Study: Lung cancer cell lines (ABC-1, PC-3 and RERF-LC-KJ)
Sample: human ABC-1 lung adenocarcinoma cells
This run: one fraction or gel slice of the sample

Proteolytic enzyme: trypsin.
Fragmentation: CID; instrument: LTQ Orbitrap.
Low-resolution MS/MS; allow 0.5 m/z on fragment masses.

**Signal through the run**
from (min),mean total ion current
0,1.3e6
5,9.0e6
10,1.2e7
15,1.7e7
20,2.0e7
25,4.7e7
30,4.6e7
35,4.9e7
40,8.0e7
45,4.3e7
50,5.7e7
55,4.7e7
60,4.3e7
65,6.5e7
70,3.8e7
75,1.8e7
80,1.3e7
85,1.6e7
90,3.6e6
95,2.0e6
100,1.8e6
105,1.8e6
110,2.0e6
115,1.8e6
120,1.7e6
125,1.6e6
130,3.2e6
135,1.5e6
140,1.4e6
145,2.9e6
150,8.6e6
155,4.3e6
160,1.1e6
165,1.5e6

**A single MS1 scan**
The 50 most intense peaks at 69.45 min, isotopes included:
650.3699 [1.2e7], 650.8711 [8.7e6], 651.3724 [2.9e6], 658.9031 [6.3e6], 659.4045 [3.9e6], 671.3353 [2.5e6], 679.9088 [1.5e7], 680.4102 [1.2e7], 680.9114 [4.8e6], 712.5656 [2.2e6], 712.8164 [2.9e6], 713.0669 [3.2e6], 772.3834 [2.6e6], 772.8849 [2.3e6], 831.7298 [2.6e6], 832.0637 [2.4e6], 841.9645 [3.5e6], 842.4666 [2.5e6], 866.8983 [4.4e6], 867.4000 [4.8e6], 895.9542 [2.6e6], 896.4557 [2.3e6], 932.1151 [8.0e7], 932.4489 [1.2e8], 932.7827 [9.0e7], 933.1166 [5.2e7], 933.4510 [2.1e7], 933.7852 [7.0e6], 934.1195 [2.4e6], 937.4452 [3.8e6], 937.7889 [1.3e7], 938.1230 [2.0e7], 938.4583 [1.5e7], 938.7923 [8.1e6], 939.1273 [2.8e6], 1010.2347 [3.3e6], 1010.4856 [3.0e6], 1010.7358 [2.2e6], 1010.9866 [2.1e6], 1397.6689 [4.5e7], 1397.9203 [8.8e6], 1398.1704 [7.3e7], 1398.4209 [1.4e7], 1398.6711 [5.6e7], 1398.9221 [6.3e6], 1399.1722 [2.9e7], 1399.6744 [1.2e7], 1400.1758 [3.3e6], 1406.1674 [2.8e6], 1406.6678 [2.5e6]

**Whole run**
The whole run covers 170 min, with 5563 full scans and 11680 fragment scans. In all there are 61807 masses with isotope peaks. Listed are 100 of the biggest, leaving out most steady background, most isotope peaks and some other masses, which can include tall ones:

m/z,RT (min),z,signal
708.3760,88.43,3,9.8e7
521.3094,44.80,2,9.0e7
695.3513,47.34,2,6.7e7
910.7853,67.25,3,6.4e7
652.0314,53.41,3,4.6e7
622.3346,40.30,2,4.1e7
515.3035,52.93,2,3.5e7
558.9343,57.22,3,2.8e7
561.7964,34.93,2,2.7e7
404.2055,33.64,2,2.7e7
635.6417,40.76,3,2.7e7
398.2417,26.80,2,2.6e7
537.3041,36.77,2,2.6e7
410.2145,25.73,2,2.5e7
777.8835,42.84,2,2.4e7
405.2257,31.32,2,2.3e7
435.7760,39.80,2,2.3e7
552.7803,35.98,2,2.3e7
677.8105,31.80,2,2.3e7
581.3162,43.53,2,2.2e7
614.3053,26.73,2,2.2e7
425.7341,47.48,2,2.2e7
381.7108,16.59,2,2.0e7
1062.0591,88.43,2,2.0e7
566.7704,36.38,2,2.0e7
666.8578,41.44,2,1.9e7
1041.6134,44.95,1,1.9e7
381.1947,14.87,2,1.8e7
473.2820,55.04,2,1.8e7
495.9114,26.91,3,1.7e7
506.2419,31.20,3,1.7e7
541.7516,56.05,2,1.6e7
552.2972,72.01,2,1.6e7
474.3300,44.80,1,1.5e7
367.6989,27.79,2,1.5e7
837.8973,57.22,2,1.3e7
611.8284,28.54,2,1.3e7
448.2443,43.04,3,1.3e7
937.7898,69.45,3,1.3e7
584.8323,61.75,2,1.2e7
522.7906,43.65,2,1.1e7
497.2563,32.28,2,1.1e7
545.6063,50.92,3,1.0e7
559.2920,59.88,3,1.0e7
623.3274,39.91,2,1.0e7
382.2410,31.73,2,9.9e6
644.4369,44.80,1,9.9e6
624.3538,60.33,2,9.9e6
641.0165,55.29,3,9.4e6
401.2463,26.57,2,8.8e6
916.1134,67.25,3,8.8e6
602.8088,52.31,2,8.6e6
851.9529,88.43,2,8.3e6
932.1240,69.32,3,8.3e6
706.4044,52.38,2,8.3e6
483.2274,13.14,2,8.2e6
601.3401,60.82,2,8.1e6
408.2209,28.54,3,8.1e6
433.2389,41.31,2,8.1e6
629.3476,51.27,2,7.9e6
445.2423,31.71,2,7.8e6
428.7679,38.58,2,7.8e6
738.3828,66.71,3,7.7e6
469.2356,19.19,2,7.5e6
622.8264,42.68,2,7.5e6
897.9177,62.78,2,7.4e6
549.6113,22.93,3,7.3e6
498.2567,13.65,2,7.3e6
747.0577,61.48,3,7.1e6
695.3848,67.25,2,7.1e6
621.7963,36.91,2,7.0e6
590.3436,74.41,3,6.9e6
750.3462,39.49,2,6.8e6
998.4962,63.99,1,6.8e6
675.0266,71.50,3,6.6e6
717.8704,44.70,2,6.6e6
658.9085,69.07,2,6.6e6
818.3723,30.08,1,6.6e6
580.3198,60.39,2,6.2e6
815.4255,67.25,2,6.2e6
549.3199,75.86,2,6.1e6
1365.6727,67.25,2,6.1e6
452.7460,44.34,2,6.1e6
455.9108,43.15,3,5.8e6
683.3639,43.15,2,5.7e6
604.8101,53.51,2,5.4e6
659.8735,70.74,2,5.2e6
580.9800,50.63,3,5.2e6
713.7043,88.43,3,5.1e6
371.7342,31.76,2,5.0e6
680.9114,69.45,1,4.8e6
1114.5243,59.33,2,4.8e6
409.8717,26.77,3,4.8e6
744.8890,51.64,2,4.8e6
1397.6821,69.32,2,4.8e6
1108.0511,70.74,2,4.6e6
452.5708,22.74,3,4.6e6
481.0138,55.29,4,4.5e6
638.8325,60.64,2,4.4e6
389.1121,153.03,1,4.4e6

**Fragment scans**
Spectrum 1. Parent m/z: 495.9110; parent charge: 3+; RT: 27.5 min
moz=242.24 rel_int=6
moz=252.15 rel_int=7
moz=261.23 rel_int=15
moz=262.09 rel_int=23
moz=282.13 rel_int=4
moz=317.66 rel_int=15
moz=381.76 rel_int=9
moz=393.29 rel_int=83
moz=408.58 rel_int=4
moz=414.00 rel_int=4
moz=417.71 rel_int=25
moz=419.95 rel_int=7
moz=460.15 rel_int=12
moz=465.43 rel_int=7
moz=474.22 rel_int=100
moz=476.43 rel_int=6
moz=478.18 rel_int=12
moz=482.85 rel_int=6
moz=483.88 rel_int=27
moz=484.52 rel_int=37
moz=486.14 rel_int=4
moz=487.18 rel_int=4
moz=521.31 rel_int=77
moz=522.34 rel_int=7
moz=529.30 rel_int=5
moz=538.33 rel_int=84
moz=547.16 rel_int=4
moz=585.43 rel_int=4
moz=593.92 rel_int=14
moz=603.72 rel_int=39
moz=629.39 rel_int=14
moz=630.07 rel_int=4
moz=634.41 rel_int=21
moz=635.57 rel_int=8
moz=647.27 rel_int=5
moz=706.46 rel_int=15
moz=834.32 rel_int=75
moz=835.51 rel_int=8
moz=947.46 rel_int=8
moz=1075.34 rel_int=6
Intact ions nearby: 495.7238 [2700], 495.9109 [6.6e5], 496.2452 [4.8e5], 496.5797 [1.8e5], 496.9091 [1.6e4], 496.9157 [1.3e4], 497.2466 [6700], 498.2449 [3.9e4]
Candidate sequences:
#1 EVAGHTEQLQMSR, high
Peak assignments:
moz=242.24 rel_int=6 ion=unassigned
moz=252.15 rel_int=7 ion=unassigned
moz=261.23 rel_int=15 ion=y4 2+
moz=262.09 rel_int=23 ion=y2
moz=282.13 rel_int=4 ion=b3-H2O
moz=317.66 rel_int=15 ion=y5 2+
moz=381.76 rel_int=9 ion=y6 2+
moz=393.29 rel_int=83 ion=y3
moz=408.58 rel_int=4 ion=unassigned
moz=414.00 rel_int=4 ion=unassigned
moz=417.71 rel_int=25 ion=b8-H2O 2+
moz=419.95 rel_int=7 ion=unassigned
moz=460.15 rel_int=12 ion=unassigned
moz=465.43 rel_int=7 ion=unassigned
moz=474.22 rel_int=100 ion=b9-H2O 2+
moz=476.43 rel_int=6 ion=unassigned
moz=478.18 rel_int=12 ion=unassigned
moz=482.85 rel_int=6 ion=unassigned
moz=483.88 rel_int=27 ion=unassigned
moz=484.52 rel_int=37 ion=unassigned
moz=486.14 rel_int=4 ion=unassigned
moz=487.18 rel_int=4 ion=unassigned
moz=521.31 rel_int=77 ion=y4
moz=522.34 rel_int=7 ion=y4 iso1
moz=529.30 rel_int=5 ion=unassigned
moz=538.33 rel_int=84 ion=b10-H2O 2+
moz=547.16 rel_int=4 ion=unassigned
moz=585.43 rel_int=4 ion=unassigned
moz=593.92 rel_int=14 ion=y10 2+
moz=603.72 rel_int=39 ion=unassigned
moz=629.39 rel_int=14 ion=y11 2+
moz=630.07 rel_int=4 ion=unassigned
moz=634.41 rel_int=21 ion=y5
moz=635.57 rel_int=8 ion=y5 iso1
moz=647.27 rel_int=5 ion=unassigned
moz=706.46 rel_int=15 ion=b7-H2O
moz=834.32 rel_int=75 ion=unassigned
moz=835.51 rel_int=8 ion=unassigned
moz=947.46 rel_int=8 ion=b9-H2O
moz=1075.34 rel_int=6 ion=unassigned

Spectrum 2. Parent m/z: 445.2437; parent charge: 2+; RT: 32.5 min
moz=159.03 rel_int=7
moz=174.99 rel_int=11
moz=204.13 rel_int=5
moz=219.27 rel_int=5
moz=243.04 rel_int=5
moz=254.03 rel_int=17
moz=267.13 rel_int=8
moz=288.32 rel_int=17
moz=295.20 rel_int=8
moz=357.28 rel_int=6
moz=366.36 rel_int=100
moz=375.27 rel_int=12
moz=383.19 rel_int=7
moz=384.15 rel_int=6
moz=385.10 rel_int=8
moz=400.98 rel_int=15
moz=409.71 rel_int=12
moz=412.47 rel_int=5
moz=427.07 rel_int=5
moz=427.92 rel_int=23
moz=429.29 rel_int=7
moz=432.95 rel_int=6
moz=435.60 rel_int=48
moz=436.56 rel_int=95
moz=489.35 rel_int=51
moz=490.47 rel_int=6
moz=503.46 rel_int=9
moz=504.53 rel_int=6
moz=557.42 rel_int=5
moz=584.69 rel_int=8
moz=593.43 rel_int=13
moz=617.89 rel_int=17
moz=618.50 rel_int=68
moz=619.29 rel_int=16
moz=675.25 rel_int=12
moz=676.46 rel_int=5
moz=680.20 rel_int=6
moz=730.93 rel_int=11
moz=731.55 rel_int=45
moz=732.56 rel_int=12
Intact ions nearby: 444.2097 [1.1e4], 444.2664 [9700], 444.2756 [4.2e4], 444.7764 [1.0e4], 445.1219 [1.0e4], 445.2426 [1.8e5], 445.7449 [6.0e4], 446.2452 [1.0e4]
Candidate sequences:
#1 ASLENSLR, high
Peak assignments:
moz=159.03 rel_int=7 ion=b2
moz=174.99 rel_int=11 ion=y1
moz=204.13 rel_int=5 ion=unassigned
moz=219.27 rel_int=5 ion=unassigned
moz=243.04 rel_int=5 ion=unassigned
moz=254.03 rel_int=17 ion=b3-H2O
moz=267.13 rel_int=8 ion=unassigned
moz=288.32 rel_int=17 ion=y2
moz=295.20 rel_int=8 ion=unassigned
moz=357.28 rel_int=6 ion=unassigned
moz=366.36 rel_int=100 ion=y6 2+
moz=375.27 rel_int=12 ion=y3
moz=383.19 rel_int=7 ion=b4-H2O
moz=384.15 rel_int=6 ion=unassigned
moz=385.10 rel_int=8 ion=unassigned
moz=400.98 rel_int=15 ion=b4 or y7-H2O 2+
moz=409.71 rel_int=12 ion=y7 2+
moz=412.47 rel_int=5 ion=unassigned
moz=427.07 rel_int=5 ion=unassigned
moz=427.92 rel_int=23 ion=unassigned
moz=429.29 rel_int=7 ion=unassigned
moz=432.95 rel_int=6 ion=unassigned
moz=435.60 rel_int=48 ion=unassigned
moz=436.56 rel_int=95 ion=p-H2O 2+
moz=489.35 rel_int=51 ion=y4
moz=490.47 rel_int=6 ion=y4 iso1
moz=503.46 rel_int=9 ion=unassigned
moz=504.53 rel_int=6 ion=unassigned
moz=557.42 rel_int=5 ion=unassigned
moz=584.69 rel_int=8 ion=unassigned
moz=593.43 rel_int=13 ion=unassigned
moz=617.89 rel_int=17 ion=unassigned
moz=618.50 rel_int=68 ion=y5
moz=619.29 rel_int=16 ion=unassigned
moz=675.25 rel_int=12 ion=unassigned
moz=676.46 rel_int=5 ion=unassigned
moz=680.20 rel_int=6 ion=unassigned
moz=730.93 rel_int=11 ion=unassigned
moz=731.55 rel_int=45 ion=y6
moz=732.56 rel_int=12 ion=y6 iso1

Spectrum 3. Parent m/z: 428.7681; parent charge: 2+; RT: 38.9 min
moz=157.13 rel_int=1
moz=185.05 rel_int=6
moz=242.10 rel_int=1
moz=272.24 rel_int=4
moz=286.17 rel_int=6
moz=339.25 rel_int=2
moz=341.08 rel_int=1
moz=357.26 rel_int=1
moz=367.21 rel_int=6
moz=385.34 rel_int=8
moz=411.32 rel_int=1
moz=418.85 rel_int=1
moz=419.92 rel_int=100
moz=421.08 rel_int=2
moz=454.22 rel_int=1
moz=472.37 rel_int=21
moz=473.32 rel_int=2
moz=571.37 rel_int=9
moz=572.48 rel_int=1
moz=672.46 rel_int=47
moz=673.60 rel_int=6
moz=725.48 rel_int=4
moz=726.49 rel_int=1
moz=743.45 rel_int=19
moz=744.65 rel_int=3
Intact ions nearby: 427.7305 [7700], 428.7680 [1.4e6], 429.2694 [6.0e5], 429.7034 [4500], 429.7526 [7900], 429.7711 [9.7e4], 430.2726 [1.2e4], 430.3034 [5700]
Candidate sequences:
#1 VTIASLPR, low
Peak assignments:
moz=157.13 rel_int=1 ion=unassigned
moz=185.05 rel_int=6 ion=unassigned
moz=242.10 rel_int=1 ion=unassigned
moz=272.24 rel_int=4 ion=y2
moz=286.17 rel_int=6 ion=a3
moz=339.25 rel_int=2 ion=unassigned
moz=341.08 rel_int=1 ion=unassigned
moz=357.26 rel_int=1 ion=unassigned
moz=367.21 rel_int=6 ion=b4-H2O
moz=385.34 rel_int=8 ion=unassigned
moz=411.32 rel_int=1 ion=unassigned
moz=418.85 rel_int=1 ion=unassigned
moz=419.92 rel_int=100 ion=p-H2O 2+
moz=421.08 rel_int=2 ion=unassigned
moz=454.22 rel_int=1 ion=unassigned
moz=472.37 rel_int=21 ion=y4 or b5
moz=473.32 rel_int=2 ion=unassigned
moz=571.37 rel_int=9 ion=unassigned
moz=572.48 rel_int=1 ion=unassigned
moz=672.46 rel_int=47 ion=unassigned
moz=673.60 rel_int=6 ion=unassigned
moz=725.48 rel_int=4 ion=unassigned
moz=726.49 rel_int=1 ion=unassigned
moz=743.45 rel_int=19 ion=unassigned
moz=744.65 rel_int=3 ion=unassigned

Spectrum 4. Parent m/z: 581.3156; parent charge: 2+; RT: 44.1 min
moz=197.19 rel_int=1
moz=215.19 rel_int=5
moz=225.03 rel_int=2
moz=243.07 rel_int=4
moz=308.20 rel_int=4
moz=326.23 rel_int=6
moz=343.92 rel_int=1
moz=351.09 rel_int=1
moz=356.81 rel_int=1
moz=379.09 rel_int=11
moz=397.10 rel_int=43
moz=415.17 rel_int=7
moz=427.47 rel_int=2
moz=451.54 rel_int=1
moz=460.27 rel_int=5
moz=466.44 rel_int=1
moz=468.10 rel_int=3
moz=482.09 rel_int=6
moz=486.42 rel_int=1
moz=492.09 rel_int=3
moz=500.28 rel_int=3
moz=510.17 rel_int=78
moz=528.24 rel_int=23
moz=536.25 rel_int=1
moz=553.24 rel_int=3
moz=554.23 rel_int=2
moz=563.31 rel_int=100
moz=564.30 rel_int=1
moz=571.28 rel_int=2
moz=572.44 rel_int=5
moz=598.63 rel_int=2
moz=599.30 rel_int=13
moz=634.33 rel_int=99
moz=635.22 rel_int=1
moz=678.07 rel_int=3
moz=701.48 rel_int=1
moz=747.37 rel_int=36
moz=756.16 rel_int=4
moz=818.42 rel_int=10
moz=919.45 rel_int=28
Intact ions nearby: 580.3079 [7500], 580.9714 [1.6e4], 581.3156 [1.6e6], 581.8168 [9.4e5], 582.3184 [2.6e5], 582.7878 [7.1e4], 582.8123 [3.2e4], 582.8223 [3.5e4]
Candidate sequences:
#1 EITALAPSTMK, high
Peak assignments:
moz=197.19 rel_int=1 ion=unassigned
moz=215.19 rel_int=5 ion=a2
moz=225.03 rel_int=2 ion=unassigned
moz=243.07 rel_int=4 ion=b2
moz=308.20 rel_int=4 ion=unassigned
moz=326.23 rel_int=6 ion=b3-H2O
moz=343.92 rel_int=1 ion=unassigned
moz=351.09 rel_int=1 ion=unassigned
moz=356.81 rel_int=1 ion=unassigned
moz=379.09 rel_int=11 ion=y3
moz=397.10 rel_int=43 ion=b4-H2O
moz=415.17 rel_int=7 ion=b4
moz=427.47 rel_int=2 ion=unassigned
moz=451.54 rel_int=1 ion=unassigned
moz=460.27 rel_int=5 ion=y9 2+
moz=466.44 rel_int=1 ion=unassigned
moz=468.10 rel_int=3 ion=unassigned
moz=482.09 rel_int=6 ion=unassigned
moz=486.42 rel_int=1 ion=unassigned
moz=492.09 rel_int=3 ion=unassigned
moz=500.28 rel_int=3 ion=a5
moz=510.17 rel_int=78 ion=b5-H2O
moz=528.24 rel_int=23 ion=b5
moz=536.25 rel_int=1 ion=unassigned
moz=553.24 rel_int=3 ion=unassigned
moz=554.23 rel_int=2 ion=unassigned
moz=563.31 rel_int=100 ion=y5
moz=564.30 rel_int=1 ion=y5 iso1
moz=571.28 rel_int=2 ion=a6
moz=572.44 rel_int=5 ion=p-H2O 2+
moz=598.63 rel_int=2 ion=unassigned
moz=599.30 rel_int=13 ion=b6
moz=634.33 rel_int=99 ion=y6
moz=635.22 rel_int=1 ion=y6 iso1
moz=678.07 rel_int=3 ion=unassigned
moz=701.48 rel_int=1 ion=unassigned
moz=747.37 rel_int=36 ion=y7
moz=756.16 rel_int=4 ion=unassigned
moz=818.42 rel_int=10 ion=y8
moz=919.45 rel_int=28 ion=y9

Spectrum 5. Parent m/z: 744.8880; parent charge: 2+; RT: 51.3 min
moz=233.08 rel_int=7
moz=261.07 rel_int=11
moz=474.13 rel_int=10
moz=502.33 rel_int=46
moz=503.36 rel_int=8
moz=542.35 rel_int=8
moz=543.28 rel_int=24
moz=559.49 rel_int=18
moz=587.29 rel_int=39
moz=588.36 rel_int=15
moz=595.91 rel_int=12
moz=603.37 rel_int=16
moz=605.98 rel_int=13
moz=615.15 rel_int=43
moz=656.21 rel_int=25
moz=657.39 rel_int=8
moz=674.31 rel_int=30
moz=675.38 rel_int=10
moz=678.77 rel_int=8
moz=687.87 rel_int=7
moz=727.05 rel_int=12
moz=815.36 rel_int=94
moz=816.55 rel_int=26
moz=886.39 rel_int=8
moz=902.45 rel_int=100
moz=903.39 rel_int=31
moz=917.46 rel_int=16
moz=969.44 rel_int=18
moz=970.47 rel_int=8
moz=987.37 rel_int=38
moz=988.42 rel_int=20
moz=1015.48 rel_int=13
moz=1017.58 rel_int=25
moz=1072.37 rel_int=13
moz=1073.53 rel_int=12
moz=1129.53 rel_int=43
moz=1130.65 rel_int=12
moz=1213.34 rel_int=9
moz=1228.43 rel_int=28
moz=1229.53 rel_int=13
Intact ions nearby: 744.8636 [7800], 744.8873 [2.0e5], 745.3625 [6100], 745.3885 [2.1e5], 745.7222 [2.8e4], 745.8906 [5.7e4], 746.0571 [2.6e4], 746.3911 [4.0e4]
Candidate sequences:
#1 IFVGGLSPDTPEEK, high
Peak assignments:
moz=233.08 rel_int=7 ion=a2
moz=261.07 rel_int=11 ion=b2
moz=474.13 rel_int=10 ion=b5
moz=502.33 rel_int=46 ion=y4
moz=503.36 rel_int=8 ion=y4 iso1
moz=542.35 rel_int=8 ion=unassigned
moz=543.28 rel_int=24 ion=unassigned
moz=559.49 rel_int=18 ion=a6
moz=587.29 rel_int=39 ion=b6
moz=588.36 rel_int=15 ion=b6 iso1
moz=595.91 rel_int=12 ion=unassigned
moz=603.37 rel_int=16 ion=y5
moz=605.98 rel_int=13 ion=y12-H2O 2+
moz=615.15 rel_int=43 ion=y12 2+
moz=656.21 rel_int=25 ion=unassigned
moz=657.39 rel_int=8 ion=unassigned
moz=674.31 rel_int=30 ion=b7
moz=675.38 rel_int=10 ion=b7 iso1
moz=678.77 rel_int=8 ion=unassigned
moz=687.87 rel_int=7 ion=unassigned
moz=727.05 rel_int=12 ion=unassigned
moz=815.36 rel_int=94 ion=y7
moz=816.55 rel_int=26 ion=y7 iso1
moz=886.39 rel_int=8 ion=b9
moz=902.45 rel_int=100 ion=y8
moz=903.39 rel_int=31 ion=y8 iso1
moz=917.46 rel_int=16 ion=unassigned
moz=969.44 rel_int=18 ion=b10-H2O
moz=970.47 rel_int=8 ion=b10-H2O iso1
moz=987.37 rel_int=38 ion=b10
moz=988.42 rel_int=20 ion=b10 iso1
moz=1015.48 rel_int=13 ion=y9
moz=1017.58 rel_int=25 ion=unassigned
moz=1072.37 rel_int=13 ion=y10
moz=1073.53 rel_int=12 ion=unassigned
moz=1129.53 rel_int=43 ion=y11
moz=1130.65 rel_int=12 ion=y11 iso1
moz=1213.34 rel_int=9 ion=unassigned
moz=1228.43 rel_int=28 ion=y12
moz=1229.53 rel_int=13 ion=y12 iso1

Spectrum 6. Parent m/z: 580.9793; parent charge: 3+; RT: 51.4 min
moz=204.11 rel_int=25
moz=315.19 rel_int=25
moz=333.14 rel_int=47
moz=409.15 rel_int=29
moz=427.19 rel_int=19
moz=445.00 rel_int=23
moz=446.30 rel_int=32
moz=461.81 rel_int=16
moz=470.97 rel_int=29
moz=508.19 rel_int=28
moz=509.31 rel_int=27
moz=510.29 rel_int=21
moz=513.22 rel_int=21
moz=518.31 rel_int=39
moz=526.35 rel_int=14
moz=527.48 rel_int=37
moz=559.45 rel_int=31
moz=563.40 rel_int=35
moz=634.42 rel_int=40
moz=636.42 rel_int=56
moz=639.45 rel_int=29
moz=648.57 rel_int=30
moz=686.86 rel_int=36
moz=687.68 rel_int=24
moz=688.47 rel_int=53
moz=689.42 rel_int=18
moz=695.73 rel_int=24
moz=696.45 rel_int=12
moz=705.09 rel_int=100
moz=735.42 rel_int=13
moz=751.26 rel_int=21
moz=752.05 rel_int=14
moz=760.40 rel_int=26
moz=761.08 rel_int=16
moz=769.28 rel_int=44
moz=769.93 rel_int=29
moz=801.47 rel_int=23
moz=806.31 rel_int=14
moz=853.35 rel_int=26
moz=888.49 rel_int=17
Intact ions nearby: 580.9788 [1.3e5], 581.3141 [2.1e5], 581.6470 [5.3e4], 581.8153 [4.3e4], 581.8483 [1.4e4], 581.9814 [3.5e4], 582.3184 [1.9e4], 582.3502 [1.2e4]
Candidate sequences:
#1 VSHVSTGGGASLELLEGK, fairly high
Peak assignments:
moz=204.11 rel_int=25 ion=y2
moz=315.19 rel_int=25 ion=y3-H2O
moz=333.14 rel_int=47 ion=y3
moz=409.15 rel_int=29 ion=unassigned
moz=427.19 rel_int=19 ion=b10 2+
moz=445.00 rel_int=23 ion=y8 2+
moz=446.30 rel_int=32 ion=y4
moz=461.81 rel_int=16 ion=b11-H2O 2+
moz=470.97 rel_int=29 ion=b11 2+
moz=508.19 rel_int=28 ion=unassigned
moz=509.31 rel_int=27 ion=unassigned
moz=510.29 rel_int=21 ion=unassigned
moz=513.22 rel_int=21 ion=unassigned
moz=518.31 rel_int=39 ion=b12-H2O 2+
moz=526.35 rel_int=14 ion=unassigned
moz=527.48 rel_int=37 ion=b12 2+
moz=559.45 rel_int=31 ion=y5
moz=563.40 rel_int=35 ion=unassigned
moz=634.42 rel_int=40 ion=unassigned
moz=636.42 rel_int=56 ion=unassigned
moz=639.45 rel_int=29 ion=b14-H2O 2+
moz=648.57 rel_int=30 ion=b14 2+
moz=686.86 rel_int=36 ion=unassigned
moz=687.68 rel_int=24 ion=unassigned
moz=688.47 rel_int=53 ion=y6
moz=689.42 rel_int=18 ion=y6 iso1
moz=695.73 rel_int=24 ion=unassigned
moz=696.45 rel_int=12 ion=unassigned
moz=705.09 rel_int=100 ion=b15 2+
moz=735.42 rel_int=13 ion=unassigned
moz=751.26 rel_int=21 ion=unassigned
moz=752.05 rel_int=14 ion=unassigned
moz=760.40 rel_int=26 ion=b16-H2O 2+
moz=761.08 rel_int=16 ion=unassigned
moz=769.28 rel_int=44 ion=b16 2+
moz=769.93 rel_int=29 ion=unassigned
moz=801.47 rel_int=23 ion=y7
moz=806.31 rel_int=14 ion=unassigned
moz=853.35 rel_int=26 ion=b10
moz=888.49 rel_int=17 ion=y8

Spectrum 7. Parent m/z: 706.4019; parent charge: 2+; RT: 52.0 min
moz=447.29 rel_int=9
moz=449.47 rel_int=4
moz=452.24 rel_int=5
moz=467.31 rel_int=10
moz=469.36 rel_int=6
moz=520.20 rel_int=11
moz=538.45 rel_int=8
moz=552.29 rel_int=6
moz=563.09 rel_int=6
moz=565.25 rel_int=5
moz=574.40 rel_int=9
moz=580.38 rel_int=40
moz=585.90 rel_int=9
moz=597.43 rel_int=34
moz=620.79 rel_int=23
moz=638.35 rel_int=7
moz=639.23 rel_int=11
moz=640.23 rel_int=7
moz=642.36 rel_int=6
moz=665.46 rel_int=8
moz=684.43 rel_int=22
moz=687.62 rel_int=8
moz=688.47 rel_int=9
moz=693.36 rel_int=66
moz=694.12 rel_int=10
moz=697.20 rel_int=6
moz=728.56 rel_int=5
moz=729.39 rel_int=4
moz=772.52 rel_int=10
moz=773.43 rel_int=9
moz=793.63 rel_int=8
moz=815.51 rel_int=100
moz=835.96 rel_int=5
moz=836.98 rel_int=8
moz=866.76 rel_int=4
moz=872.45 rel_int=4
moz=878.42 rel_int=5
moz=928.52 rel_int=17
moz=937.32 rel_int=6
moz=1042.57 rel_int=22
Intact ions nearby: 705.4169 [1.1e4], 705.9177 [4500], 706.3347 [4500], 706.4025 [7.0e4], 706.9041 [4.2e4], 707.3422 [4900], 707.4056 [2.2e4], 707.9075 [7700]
Candidate sequences:
#1 GALQNIIPASTGAAK, high
Peak assignments:
moz=447.29 rel_int=9 ion=y5
moz=449.47 rel_int=4 ion=unassigned
moz=452.24 rel_int=5 ion=unassigned
moz=467.31 rel_int=10 ion=b5-NH3
moz=469.36 rel_int=6 ion=unassigned
moz=520.20 rel_int=11 ion=unassigned
moz=538.45 rel_int=8 ion=unassigned
moz=552.29 rel_int=6 ion=unassigned
moz=563.09 rel_int=6 ion=unassigned
moz=565.25 rel_int=5 ion=unassigned
moz=574.40 rel_int=9 ion=unassigned
moz=580.38 rel_int=40 ion=b6-NH3
moz=585.90 rel_int=9 ion=y12 2+
moz=597.43 rel_int=34 ion=b6
moz=620.79 rel_int=23 ion=unassigned
moz=638.35 rel_int=7 ion=unassigned
moz=639.23 rel_int=11 ion=unassigned
moz=640.23 rel_int=7 ion=unassigned
moz=642.36 rel_int=6 ion=y13 2+
moz=665.46 rel_int=8 ion=unassigned
moz=684.43 rel_int=22 ion=y8-H2O
moz=687.62 rel_int=8 ion=unassigned
moz=688.47 rel_int=9 ion=unassigned
moz=693.36 rel_int=66 ion=b7-NH3
moz=694.12 rel_int=10 ion=unassigned
moz=697.20 rel_int=6 ion=unassigned
moz=728.56 rel_int=5 ion=unassigned
moz=729.39 rel_int=4 ion=unassigned
moz=772.52 rel_int=10 ion=unassigned
moz=773.43 rel_int=9 ion=unassigned
moz=793.63 rel_int=8 ion=unassigned
moz=815.51 rel_int=100 ion=y9
moz=835.96 rel_int=5 ion=unassigned
moz=836.98 rel_int=8 ion=unassigned
moz=866.76 rel_int=4 ion=unassigned
moz=872.45 rel_int=4 ion=unassigned
moz=878.42 rel_int=5 ion=b9
moz=928.52 rel_int=17 ion=y10
moz=937.32 rel_int=6 ion=unassigned
moz=1042.57 rel_int=22 ion=y11

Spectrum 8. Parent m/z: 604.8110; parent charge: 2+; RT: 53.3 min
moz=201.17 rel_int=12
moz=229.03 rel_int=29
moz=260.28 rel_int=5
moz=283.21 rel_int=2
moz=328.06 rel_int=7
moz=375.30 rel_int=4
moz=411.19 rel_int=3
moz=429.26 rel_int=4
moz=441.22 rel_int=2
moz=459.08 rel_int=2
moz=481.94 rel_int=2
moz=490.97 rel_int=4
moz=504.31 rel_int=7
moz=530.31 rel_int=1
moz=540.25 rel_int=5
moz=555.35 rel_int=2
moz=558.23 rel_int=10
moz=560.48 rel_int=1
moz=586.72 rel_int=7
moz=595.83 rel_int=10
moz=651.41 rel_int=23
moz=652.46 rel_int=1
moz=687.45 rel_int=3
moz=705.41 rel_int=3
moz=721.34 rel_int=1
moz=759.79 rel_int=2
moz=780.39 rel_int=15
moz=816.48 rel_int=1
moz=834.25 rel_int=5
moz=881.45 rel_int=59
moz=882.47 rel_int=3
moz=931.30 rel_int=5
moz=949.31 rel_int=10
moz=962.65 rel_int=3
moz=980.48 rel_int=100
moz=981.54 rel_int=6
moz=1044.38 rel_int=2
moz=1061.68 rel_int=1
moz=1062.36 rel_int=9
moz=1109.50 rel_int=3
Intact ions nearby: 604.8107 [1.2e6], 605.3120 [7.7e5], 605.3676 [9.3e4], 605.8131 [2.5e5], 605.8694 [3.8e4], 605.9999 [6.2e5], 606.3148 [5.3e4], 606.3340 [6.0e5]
Candidate sequences:
#1 VEVTEFEDIK, high
Peak assignments:
moz=201.17 rel_int=12 ion=a2
moz=229.03 rel_int=29 ion=b2
moz=260.28 rel_int=5 ion=y2
moz=283.21 rel_int=2 ion=unassigned
moz=328.06 rel_int=7 ion=b3
moz=375.30 rel_int=4 ion=y3
moz=411.19 rel_int=3 ion=b4-H2O
moz=429.26 rel_int=4 ion=b4
moz=441.22 rel_int=2 ion=y7 2+
moz=459.08 rel_int=2 ion=unassigned
moz=481.94 rel_int=2 ion=y8-H2O 2+
moz=490.97 rel_int=4 ion=y8 2+
moz=504.31 rel_int=7 ion=y4
moz=530.31 rel_int=1 ion=unassigned
moz=540.25 rel_int=5 ion=b5-H2O
moz=555.35 rel_int=2 ion=unassigned
moz=558.23 rel_int=10 ion=b5
moz=560.48 rel_int=1 ion=unassigned
moz=586.72 rel_int=7 ion=unassigned
moz=595.83 rel_int=10 ion=p-H2O 2+
moz=651.41 rel_int=23 ion=y5
moz=652.46 rel_int=1 ion=y5 iso1
moz=687.45 rel_int=3 ion=b6-H2O
moz=705.41 rel_int=3 ion=b6
moz=721.34 rel_int=1 ion=unassigned
moz=759.79 rel_int=2 ion=unassigned
moz=780.39 rel_int=15 ion=y6
moz=816.48 rel_int=1 ion=unassigned
moz=834.25 rel_int=5 ion=b7
moz=881.45 rel_int=59 ion=y7
moz=882.47 rel_int=3 ion=y7 iso1
moz=931.30 rel_int=5 ion=b8-H2O
moz=949.31 rel_int=10 ion=b8
moz=962.65 rel_int=3 ion=y8-H2O
moz=980.48 rel_int=100 ion=y8
moz=981.54 rel_int=6 ion=y8 iso1
moz=1044.38 rel_int=2 ion=b9-H2O
moz=1061.68 rel_int=1 ion=unassigned
moz=1062.36 rel_int=9 ion=b9
moz=1109.50 rel_int=3 ion=y9

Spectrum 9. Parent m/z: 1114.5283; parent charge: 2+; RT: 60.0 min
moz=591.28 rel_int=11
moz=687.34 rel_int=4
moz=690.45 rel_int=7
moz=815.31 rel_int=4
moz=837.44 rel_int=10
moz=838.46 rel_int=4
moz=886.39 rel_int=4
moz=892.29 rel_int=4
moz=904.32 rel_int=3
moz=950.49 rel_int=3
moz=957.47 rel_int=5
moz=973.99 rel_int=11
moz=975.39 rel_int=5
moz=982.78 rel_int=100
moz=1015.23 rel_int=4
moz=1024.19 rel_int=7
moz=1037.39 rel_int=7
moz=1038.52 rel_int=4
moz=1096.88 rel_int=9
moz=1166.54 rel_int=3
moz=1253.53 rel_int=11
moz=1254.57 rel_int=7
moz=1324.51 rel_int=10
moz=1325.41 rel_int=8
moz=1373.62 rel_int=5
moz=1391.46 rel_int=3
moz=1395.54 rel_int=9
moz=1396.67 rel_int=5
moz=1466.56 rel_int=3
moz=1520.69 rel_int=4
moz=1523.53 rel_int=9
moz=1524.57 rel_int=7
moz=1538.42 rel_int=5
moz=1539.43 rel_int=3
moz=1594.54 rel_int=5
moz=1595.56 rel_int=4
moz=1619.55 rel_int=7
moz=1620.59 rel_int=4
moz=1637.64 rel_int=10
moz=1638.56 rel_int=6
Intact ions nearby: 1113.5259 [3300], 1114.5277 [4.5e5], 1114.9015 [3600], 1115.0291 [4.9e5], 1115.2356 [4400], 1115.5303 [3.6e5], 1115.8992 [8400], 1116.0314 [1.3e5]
Candidate sequences:
#1 YTPSGQAGAAASESLFVSNHAY, high
Peak assignments:
moz=591.28 rel_int=11 ion=y5
moz=687.34 rel_int=4 ion=b7-H2O
moz=690.45 rel_int=7 ion=unassigned
moz=815.31 rel_int=4 ion=b9-H2O
moz=837.44 rel_int=10 ion=y7
moz=838.46 rel_int=4 ion=y7 iso1
moz=886.39 rel_int=4 ion=b10-H2O
moz=892.29 rel_int=4 ion=unassigned
moz=904.32 rel_int=3 ion=b10
moz=950.49 rel_int=3 ion=y8
moz=957.47 rel_int=5 ion=b11-H2O
moz=973.99 rel_int=11 ion=unassigned
moz=975.39 rel_int=5 ion=b11
moz=982.78 rel_int=100 ion=y20 2+
moz=1015.23 rel_int=4 ion=unassigned
moz=1024.19 rel_int=7 ion=unassigned
moz=1037.39 rel_int=7 ion=y9
moz=1038.52 rel_int=4 ion=y9 iso1
moz=1096.88 rel_int=9 ion=unassigned
moz=1166.54 rel_int=3 ion=y10
moz=1253.53 rel_int=11 ion=y11
moz=1254.57 rel_int=7 ion=y11 iso1
moz=1324.51 rel_int=10 ion=y12
moz=1325.41 rel_int=8 ion=y12 iso1
moz=1373.62 rel_int=5 ion=b15-H2O
moz=1391.46 rel_int=3 ion=b15
moz=1395.54 rel_int=9 ion=y13
moz=1396.67 rel_int=5 ion=y13 iso1
moz=1466.56 rel_int=3 ion=y14
moz=1520.69 rel_int=4 ion=b16-H2O
moz=1523.53 rel_int=9 ion=y15
moz=1524.57 rel_int=7 ion=y15 iso1
moz=1538.42 rel_int=5 ion=b16
moz=1539.43 rel_int=3 ion=b16 iso1
moz=1594.54 rel_int=5 ion=y16
moz=1595.56 rel_int=4 ion=y16 iso1
moz=1619.55 rel_int=7 ion=b17-H2O
moz=1620.59 rel_int=4 ion=unassigned
moz=1637.64 rel_int=10 ion=b17
moz=1638.56 rel_int=6 ion=b17 iso1

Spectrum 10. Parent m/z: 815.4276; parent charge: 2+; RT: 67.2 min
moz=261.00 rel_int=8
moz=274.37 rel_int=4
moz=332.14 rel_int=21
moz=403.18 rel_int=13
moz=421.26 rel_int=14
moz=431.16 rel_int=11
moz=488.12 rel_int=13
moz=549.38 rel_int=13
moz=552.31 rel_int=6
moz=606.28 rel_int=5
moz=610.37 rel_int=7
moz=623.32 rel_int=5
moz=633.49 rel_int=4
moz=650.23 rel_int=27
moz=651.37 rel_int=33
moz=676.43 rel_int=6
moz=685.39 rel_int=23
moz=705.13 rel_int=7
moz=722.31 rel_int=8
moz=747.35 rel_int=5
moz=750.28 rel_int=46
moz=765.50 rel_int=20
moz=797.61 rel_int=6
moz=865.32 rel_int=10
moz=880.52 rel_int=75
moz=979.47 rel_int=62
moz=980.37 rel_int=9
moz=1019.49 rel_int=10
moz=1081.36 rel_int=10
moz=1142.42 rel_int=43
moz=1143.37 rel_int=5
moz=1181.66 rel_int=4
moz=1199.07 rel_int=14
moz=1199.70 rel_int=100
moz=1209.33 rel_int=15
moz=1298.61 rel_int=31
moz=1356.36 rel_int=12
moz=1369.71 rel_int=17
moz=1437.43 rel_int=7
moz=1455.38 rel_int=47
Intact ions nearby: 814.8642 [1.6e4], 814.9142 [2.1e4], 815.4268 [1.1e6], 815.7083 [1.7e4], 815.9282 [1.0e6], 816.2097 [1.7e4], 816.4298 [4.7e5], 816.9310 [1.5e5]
Candidate sequences:
#1 FIAVGYVDDTQFVR, high
Peak assignments:
moz=261.00 rel_int=8 ion=b2
moz=274.37 rel_int=4 ion=y2
moz=332.14 rel_int=21 ion=b3
moz=403.18 rel_int=13 ion=a4 or y3-H2O
moz=421.26 rel_int=14 ion=y3
moz=431.16 rel_int=11 ion=b4
moz=488.12 rel_int=13 ion=b5
moz=549.38 rel_int=13 ion=y4
moz=552.31 rel_int=6 ion=unassigned
moz=606.28 rel_int=5 ion=unassigned
moz=610.37 rel_int=7 ion=unassigned
moz=623.32 rel_int=5 ion=a6
moz=633.49 rel_int=4 ion=unassigned
moz=650.23 rel_int=27 ion=y5
moz=651.37 rel_int=33 ion=b6
moz=676.43 rel_int=6 ion=y12-H2O 2+
moz=685.39 rel_int=23 ion=y12 2+
moz=705.13 rel_int=7 ion=unassigned
moz=722.31 rel_int=8 ion=a7
moz=747.35 rel_int=5 ion=y6-H2O
moz=750.28 rel_int=46 ion=b7
moz=765.50 rel_int=20 ion=y6
moz=797.61 rel_int=6 ion=unassigned
moz=865.32 rel_int=10 ion=b8
moz=880.52 rel_int=75 ion=y7
moz=979.47 rel_int=62 ion=y8
moz=980.37 rel_int=9 ion=unassigned
moz=1019.49 rel_int=10 ion=unassigned
moz=1081.36 rel_int=10 ion=b10
moz=1142.42 rel_int=43 ion=y9
moz=1143.37 rel_int=5 ion=y9 iso1
moz=1181.66 rel_int=4 ion=unassigned
moz=1199.07 rel_int=14 ion=unassigned
moz=1199.70 rel_int=100 ion=y10
moz=1209.33 rel_int=15 ion=b11
moz=1298.61 rel_int=31 ion=y11
moz=1356.36 rel_int=12 ion=b12
moz=1369.71 rel_int=17 ion=y12
moz=1437.43 rel_int=7 ion=b13-H2O
moz=1455.38 rel_int=47 ion=b13

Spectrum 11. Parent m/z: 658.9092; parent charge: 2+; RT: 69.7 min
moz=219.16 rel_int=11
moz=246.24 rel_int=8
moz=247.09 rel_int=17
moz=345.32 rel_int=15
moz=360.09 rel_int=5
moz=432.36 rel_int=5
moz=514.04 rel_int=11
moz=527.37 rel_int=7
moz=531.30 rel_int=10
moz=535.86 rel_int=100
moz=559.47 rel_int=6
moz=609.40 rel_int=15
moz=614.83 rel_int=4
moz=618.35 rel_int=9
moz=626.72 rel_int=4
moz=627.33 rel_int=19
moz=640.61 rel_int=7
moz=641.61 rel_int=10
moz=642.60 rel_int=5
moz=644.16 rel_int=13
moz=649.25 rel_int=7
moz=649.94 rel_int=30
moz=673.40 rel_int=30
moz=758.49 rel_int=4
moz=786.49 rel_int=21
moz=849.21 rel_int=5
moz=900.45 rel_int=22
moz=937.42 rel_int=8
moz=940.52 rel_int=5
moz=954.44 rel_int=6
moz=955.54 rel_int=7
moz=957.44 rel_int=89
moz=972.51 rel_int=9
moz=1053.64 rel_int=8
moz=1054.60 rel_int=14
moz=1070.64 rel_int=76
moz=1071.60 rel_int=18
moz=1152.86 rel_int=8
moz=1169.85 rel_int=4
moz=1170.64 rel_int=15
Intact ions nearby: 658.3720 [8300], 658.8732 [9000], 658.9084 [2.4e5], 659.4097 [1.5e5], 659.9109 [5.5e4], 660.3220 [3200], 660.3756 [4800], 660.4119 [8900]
Candidate sequences:
#1 VFIGNLNTLVVK, high
Peak assignments:
moz=219.16 rel_int=11 ion=a2
moz=246.24 rel_int=8 ion=y2
moz=247.09 rel_int=17 ion=b2
moz=345.32 rel_int=15 ion=y3
moz=360.09 rel_int=5 ion=b3
moz=432.36 rel_int=5 ion=unassigned
moz=514.04 rel_int=11 ion=unassigned
moz=527.37 rel_int=7 ion=unassigned
moz=531.30 rel_int=10 ion=b5
moz=535.86 rel_int=100 ion=y10 2+
moz=559.47 rel_int=6 ion=y5
moz=609.40 rel_int=15 ion=y11 2+
moz=614.83 rel_int=4 ion=unassigned
moz=618.35 rel_int=9 ion=unassigned
moz=626.72 rel_int=4 ion=unassigned
moz=627.33 rel_int=19 ion=b6-NH3
moz=640.61 rel_int=7 ion=unassigned
moz=641.61 rel_int=10 ion=unassigned
moz=642.60 rel_int=5 ion=unassigned
moz=644.16 rel_int=13 ion=unassigned
moz=649.25 rel_int=7 ion=unassigned
moz=649.94 rel_int=30 ion=p-H2O 2+
moz=673.40 rel_int=30 ion=y6
moz=758.49 rel_int=4 ion=b7
moz=786.49 rel_int=21 ion=y7
moz=849.21 rel_int=5 ion=unassigned
moz=900.45 rel_int=22 ion=y8
moz=937.42 rel_int=8 ion=unassigned
moz=940.52 rel_int=5 ion=y9-NH3
moz=954.44 rel_int=6 ion=b9-H2O
moz=955.54 rel_int=7 ion=b9-NH3
moz=957.44 rel_int=89 ion=y9
moz=972.51 rel_int=9 ion=b9
moz=1053.64 rel_int=8 ion=y10-NH3 or b10-H2O
moz=1054.60 rel_int=14 ion=b10-NH3
moz=1070.64 rel_int=76 ion=y10
moz=1071.60 rel_int=18 ion=unassigned
moz=1152.86 rel_int=8 ion=unassigned
moz=1169.85 rel_int=4 ion=unassigned
moz=1170.64 rel_int=15 ion=b11

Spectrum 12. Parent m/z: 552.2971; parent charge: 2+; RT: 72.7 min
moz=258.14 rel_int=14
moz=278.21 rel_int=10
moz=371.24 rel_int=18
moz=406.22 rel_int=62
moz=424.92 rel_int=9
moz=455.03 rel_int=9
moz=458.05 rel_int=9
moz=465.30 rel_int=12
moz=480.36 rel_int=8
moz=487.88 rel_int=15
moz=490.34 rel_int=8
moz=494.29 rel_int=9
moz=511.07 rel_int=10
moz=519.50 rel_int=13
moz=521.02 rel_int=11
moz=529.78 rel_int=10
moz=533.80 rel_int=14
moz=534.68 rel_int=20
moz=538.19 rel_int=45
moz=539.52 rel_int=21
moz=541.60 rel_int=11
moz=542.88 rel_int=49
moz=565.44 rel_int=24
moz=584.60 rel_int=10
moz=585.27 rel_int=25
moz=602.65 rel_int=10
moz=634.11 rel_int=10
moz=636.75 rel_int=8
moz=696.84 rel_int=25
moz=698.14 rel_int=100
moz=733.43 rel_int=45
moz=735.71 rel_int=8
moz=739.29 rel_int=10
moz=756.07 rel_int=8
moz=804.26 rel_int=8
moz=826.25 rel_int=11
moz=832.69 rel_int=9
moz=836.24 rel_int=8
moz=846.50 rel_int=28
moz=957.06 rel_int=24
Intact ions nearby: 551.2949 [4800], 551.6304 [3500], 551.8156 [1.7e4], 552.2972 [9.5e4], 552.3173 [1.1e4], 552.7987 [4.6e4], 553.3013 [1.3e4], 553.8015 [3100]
Candidate sequences:
#1 (ac)-SGALDVLQMK, high
Peak assignments:
moz=258.14 rel_int=14 ion=b3
moz=278.21 rel_int=10 ion=y2
moz=371.24 rel_int=18 ion=b4
moz=406.22 rel_int=62 ion=y3
moz=424.92 rel_int=9 ion=unassigned
moz=455.03 rel_int=9 ion=unassigned
moz=458.05 rel_int=9 ion=unassigned
moz=465.30 rel_int=12 ion=unassigned
moz=480.36 rel_int=8 ion=unassigned
moz=487.88 rel_int=15 ion=y9 2+
moz=490.34 rel_int=8 ion=unassigned
moz=494.29 rel_int=9 ion=unassigned
moz=511.07 rel_int=10 ion=unassigned
moz=519.50 rel_int=13 ion=unassigned
moz=521.02 rel_int=11 ion=unassigned
moz=529.78 rel_int=10 ion=unassigned
moz=533.80 rel_int=14 ion=unassigned
moz=534.68 rel_int=20 ion=unassigned
moz=538.19 rel_int=45 ion=unassigned
moz=539.52 rel_int=21 ion=unassigned
moz=541.60 rel_int=11 ion=unassigned
moz=542.88 rel_int=49 ion=p-H2O 2+
moz=565.44 rel_int=24 ion=unassigned
moz=584.60 rel_int=10 ion=unassigned
moz=585.27 rel_int=25 ion=b6
moz=602.65 rel_int=10 ion=unassigned
moz=634.11 rel_int=10 ion=unassigned
moz=636.75 rel_int=8 ion=unassigned
moz=696.84 rel_int=25 ion=unassigned
moz=698.14 rel_int=100 ion=unassigned
moz=733.43 rel_int=45 ion=y6
moz=735.71 rel_int=8 ion=unassigned
moz=739.29 rel_int=10 ion=unassigned
moz=756.07 rel_int=8 ion=unassigned
moz=804.26 rel_int=8 ion=unassigned
moz=826.25 rel_int=11 ion=unassigned
moz=832.69 rel_int=9 ion=unassigned
moz=836.24 rel_int=8 ion=unassigned
moz=846.50 rel_int=28 ion=y7
moz=957.06 rel_int=24 ion=unassigned

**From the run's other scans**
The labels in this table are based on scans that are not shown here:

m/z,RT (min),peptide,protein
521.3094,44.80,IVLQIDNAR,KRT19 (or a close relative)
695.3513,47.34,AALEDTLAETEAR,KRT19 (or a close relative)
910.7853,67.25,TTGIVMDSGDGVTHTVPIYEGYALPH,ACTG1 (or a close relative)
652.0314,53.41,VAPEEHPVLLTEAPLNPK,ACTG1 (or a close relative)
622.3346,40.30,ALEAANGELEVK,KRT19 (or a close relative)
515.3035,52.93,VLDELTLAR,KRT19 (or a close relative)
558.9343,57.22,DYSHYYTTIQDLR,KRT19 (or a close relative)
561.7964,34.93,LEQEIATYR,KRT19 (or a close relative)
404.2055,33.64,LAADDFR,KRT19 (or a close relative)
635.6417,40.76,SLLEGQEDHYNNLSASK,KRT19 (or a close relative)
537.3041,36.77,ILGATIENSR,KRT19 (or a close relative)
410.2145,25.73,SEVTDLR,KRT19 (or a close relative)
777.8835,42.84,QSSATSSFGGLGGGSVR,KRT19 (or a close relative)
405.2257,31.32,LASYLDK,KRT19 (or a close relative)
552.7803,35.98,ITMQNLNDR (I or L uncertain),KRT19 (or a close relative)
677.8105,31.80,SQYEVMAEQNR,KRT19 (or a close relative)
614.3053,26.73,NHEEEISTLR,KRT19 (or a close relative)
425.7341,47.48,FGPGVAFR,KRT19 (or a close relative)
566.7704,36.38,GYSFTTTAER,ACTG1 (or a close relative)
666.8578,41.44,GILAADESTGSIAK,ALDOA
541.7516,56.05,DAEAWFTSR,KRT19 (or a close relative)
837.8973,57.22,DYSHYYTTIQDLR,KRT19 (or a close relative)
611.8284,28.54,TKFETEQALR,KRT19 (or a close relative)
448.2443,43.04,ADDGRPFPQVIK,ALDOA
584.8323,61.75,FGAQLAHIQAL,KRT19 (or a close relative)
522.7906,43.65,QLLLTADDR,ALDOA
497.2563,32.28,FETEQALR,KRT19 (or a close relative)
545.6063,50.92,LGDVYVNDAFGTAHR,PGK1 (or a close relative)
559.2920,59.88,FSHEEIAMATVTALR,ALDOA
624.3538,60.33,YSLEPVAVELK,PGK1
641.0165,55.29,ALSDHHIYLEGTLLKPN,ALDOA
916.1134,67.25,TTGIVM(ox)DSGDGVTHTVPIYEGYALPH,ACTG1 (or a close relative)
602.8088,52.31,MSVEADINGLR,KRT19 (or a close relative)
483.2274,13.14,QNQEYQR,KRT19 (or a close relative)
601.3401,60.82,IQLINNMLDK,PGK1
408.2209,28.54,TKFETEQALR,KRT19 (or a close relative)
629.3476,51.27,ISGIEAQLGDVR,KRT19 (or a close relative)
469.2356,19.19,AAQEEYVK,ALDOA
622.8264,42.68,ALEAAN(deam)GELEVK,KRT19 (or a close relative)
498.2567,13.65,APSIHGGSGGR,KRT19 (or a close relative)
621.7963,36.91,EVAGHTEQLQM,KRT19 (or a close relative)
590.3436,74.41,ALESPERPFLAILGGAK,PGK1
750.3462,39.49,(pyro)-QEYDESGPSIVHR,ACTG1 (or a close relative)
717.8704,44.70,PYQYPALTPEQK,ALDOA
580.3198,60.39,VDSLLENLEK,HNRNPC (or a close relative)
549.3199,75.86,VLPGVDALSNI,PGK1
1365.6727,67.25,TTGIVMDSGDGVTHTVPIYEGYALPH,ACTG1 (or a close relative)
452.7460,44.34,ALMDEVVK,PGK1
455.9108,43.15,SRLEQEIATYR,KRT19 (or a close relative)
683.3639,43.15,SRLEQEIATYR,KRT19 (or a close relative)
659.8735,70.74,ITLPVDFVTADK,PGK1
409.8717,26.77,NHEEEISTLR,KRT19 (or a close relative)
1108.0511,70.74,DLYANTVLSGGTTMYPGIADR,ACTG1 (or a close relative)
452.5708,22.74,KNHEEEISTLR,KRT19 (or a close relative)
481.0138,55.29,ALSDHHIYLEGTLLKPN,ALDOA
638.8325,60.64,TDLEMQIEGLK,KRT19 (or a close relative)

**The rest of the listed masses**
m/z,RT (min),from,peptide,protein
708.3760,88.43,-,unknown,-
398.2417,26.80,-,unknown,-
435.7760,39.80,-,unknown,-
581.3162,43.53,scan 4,EITALAPSTMK,ACTG1 (or a close relative)
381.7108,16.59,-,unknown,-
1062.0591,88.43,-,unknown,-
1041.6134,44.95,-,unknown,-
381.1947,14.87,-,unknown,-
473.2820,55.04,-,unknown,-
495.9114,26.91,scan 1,EVAGHTEQLQMSR,KRT19 (or a close relative)
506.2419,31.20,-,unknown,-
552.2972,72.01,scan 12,(ac)-SGALDVLQMK,RPSA (or a close relative)
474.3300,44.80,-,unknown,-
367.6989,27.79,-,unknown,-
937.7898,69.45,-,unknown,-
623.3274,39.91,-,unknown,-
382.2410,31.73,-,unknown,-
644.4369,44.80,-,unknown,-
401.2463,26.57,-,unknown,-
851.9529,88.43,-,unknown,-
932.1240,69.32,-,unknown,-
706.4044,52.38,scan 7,GALQNIIPASTGAAK,GAPDH
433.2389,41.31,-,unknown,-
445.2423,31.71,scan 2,ASLENSLR,KRT18 (or a close relative)
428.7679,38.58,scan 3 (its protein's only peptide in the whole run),VTIASLPR (uncertain),"IRAG2, if the peptide is right (rests on one peptide)"
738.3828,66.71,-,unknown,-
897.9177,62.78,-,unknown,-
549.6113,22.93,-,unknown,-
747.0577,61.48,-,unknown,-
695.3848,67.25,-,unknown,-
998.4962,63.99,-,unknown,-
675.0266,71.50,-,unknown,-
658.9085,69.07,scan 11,VFIGNLNTLVVK,HNRNPC (or a close relative)
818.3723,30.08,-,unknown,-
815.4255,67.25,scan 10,FIAVGYVDDTQFVR,HLA-A
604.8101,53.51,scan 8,VEVTEFEDIK,SET (or a close relative)
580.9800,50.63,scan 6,VSHVSTGGGASLELLEGK,PGK1 (or a close relative)
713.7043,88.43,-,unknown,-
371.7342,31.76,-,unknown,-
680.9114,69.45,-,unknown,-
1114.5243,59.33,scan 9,YTPSGQAGAAASESLFVSNHAY,ALDOA
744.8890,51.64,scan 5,IFVGGLSPDTPEEK,HNRNPD
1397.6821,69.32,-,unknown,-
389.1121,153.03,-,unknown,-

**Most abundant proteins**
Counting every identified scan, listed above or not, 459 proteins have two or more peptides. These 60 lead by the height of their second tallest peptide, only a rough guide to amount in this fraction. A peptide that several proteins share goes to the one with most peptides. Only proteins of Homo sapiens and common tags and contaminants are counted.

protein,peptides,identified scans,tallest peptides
"Keratin, type I cytoskeletal 19 (KRT19, P08727)",65,541,9.0e7 6.7e7 4.1e7
"Actin, cytoplasmic 2 (ACTG1, P63261)",30,252,6.4e7 4.6e7 4.1e7
"Fructose-bisphosphate aldolase A (ALDOA, P04075)",30,110,3.6e7 1.9e7 1.3e7
"Phosphoglycerate kinase 1 (PGK1, P00558)",28,100,1.0e7 9.9e6 8.1e6
"Trypsin (P00761, Sus scrofa), a common contaminant",9,20,1.3e7 8.2e6 1.5e6
"Heterogeneous nuclear ribonucleoproteins C1/C2 (HNRNPC, P07910)",20,45,6.6e6 6.2e6 4.1e6
"Keratin, type I cytoskeletal 18 (KRT18, P05783)",25,62,7.8e6 6.0e6 4.0e6
"Protein SET (SET, Q01105)",9,13,5.9e6 5.4e6 3.7e6
"Glyceraldehyde-3-phosphate dehydrogenase (GAPDH, P04406)",17,40,8.3e6 4.2e6 3.3e6
"Heterogeneous nuclear ribonucleoprotein A3 (HNRNPA3, P51991)",20,32,3.7e6 3.4e6 3.2e6
"Annexin A1 (ANXA1, P04083)",15,36,3.7e6 3.1e6 2.7e6
"L-lactate dehydrogenase B chain (LDHB, P07195)",13,30,3.8e6 3.1e6 2.1e6
"Annexin A2 (ANXA2, P07355)",17,36,2.9e6 2.5e6 2.3e6
"RNA-binding protein Raly (RALY, Q9UKM9)",14,16,3.4e6 2.4e6 1.1e6
"Heterogeneous nuclear ribonucleoprotein D0 (HNRNPD, Q14103)",11,19,4.8e6 2.3e6 1.4e6
"Heterogeneous nuclear ribonucleoproteins A2/B1 (HNRNPA2B1, P22626)",17,37,2.2e6 2.2e6 2.1e6
"Small ribosomal subunit protein uS2 (RPSA, P08865)",16,29,1.6e7 2.2e6 2.1e6
"Keratin, type II cytoskeletal 8 (KRT8, P05787)",22,28,2.5e6 1.8e6 1.2e6
"Elongation factor 1-alpha 1 (EEF1A1, P68104) (or a close relative)",11,19,2.1e6 1.7e6 1.3e6
"Nucleophosmin (NPM1, P06748)",6,17,2.1e6 1.6e6 9.2e5
"L-lactate dehydrogenase A chain (LDHA, P00338)",10,15,2.4e6 1.5e6 1.3e6
"Fructose-1,6-bisphosphatase 1 (FBP1, P09467)",16,23,3.9e6 1.3e6 6.9e5
"26S proteasome regulatory subunit 10B (PSMC6, P62333)",15,26,1.7e6 1.1e6 1.1e6
"Malate dehydrogenase, mitochondrial (MDH2, P40926)",16,27,1.6e6 1.0e6 9.1e5
"Dehydrogenase/reductase SDR family member 7 (DHRS7, Q9Y394)",12,14,1.2e6 9.9e5 6.1e5
"Aldo-keto reductase family 1 member A1 (AKR1A1, P14550)",14,20,1.2e6 9.5e5 8.6e5
"Macrophage-capping protein (CAPG, P40121)",9,17,9.9e5 9.4e5 6.5e5
"Aspartate aminotransferase, mitochondrial (GOT2, P00505)",14,15,1.5e6 9.4e5 7.2e5
"Serum paraoxonase/arylesterase 2 (PON2, Q15165)",10,15,1.6e6 9.4e5 9.4e5
"Keratin, type II cytoskeletal 7 (KRT7, P08729)",18,25,1.0e6 8.9e5 8.6e5
"Heterogeneous nuclear ribonucleoprotein A/B (HNRNPAB, Q99729)",9,17,2.7e6 8.9e5 6.3e5
"Isocitrate dehydrogenase [NADP] cytoplasmic (IDH1, O75874)",22,29,1.4e6 8.8e5 8.1e5
"Elongation factor 1-delta (EEF1D, P29692)",12,15,1.1e6 8.5e5 8.4e5
"Calponin-3 (CNN3, Q15417)",11,17,1.1e6 8.2e5 7.6e5
"Elongation factor Tu, mitochondrial (TUFM, P49411)",14,15,1.3e6 7.6e5 6.1e5
"DnaJ homolog subfamily B member 1 (DNAJB1, P25685)",13,16,7.5e5 7.5e5 6.1e5
"Adenosylhomocysteinase (AHCY, P23526)",14,17,1.1e6 7.4e5 3.9e5
"Hepatoma-derived growth factor (HDGF, P51858)",16,20,2.1e6 7.3e5 6.8e5
"Reticulocalbin-1 (RCN1, Q15293)",9,11,8.5e5 7.3e5 6.9e5
"Serine/arginine-rich splicing factor 5 (SRSF5, Q13243)",6,6,8.6e5 6.9e5 6.0e5
"N(G),N(G)-dimethylarginine dimethylaminohydrolase 1 (DDAH1, O94760)",13,15,8.0e5 6.8e5 5.8e5
"Transaldolase (TALDO1, P37837)",11,12,2.1e6 6.8e5 6.3e5
"Core histone macro-H2A.1 (MACROH2A1, O75367)",12,19,7.1e5 6.3e5 5.5e5
"Poly(rC)-binding protein 1 (PCBP1, Q15365)",11,15,2.3e6 6.3e5 5.8e5
"Heterogeneous nuclear ribonucleoprotein A1 (HNRNPA1, P09651) (or a close relative)",9,11,9.6e5 6.0e5 4.5e5
"Large ribosomal subunit protein uL10 (RPLP0, P05388)",9,12,8.9e5 5.9e5 5.3e5
"Specifically androgen-regulated gene protein (SARG, Q9BW04)",11,13,6.3e5 5.8e5 5.2e5
"Spermine synthase (SMS, P52788)",8,9,7.3e5 5.7e5 3.4e5
"Calumenin (CALU, O43852)",16,21,6.5e5 5.6e5 4.0e5
"N-acetylneuraminate-9-phosphate synthase (NANS, Q9NR45)",8,10,8.4e5 5.4e5 4.4e5
"Interleukin enhancer-binding factor 2 (ILF2, Q12905)",7,12,5.3e5 5.2e5 3.7e5
"Poly(rC)-binding protein 2 (PCBP2, Q15366)",5,6,1.6e6 5.2e5 4.5e5
"Pyruvate dehydrogenase E1 component subunit alpha, somatic form, mitochondrial (PDHA1, P08559)",9,10,5.4e5 5.1e5 1.6e5
"Tropomodulin-3 (TMOD3, Q9NYL9)",15,18,5.2e5 5.0e5 4.8e5
"Galactokinase (GALK1, P51570)",10,12,6.1e5 5.0e5 4.0e5
"HLA class I histocompatibility antigen, A alpha chain (HLA-A, P04439)",8,10,6.2e6 4.9e5 3.6e5
"Immunoglobulin-binding protein 1 (IGBP1, P78318)",12,13,5.0e5 4.8e5 3.7e5
"Leukocyte elastase inhibitor (SERPINB1, P30740)",10,11,4.8e5 4.8e5 3.7e5
"Mitogen-activated protein kinase 3 (MAPK3, P27361)",9,11,5.0e5 4.7e5 2.5e5
"Actin-related protein 2 (ACTR2, P61160)",8,10,6.9e5 4.7e5 4.2e5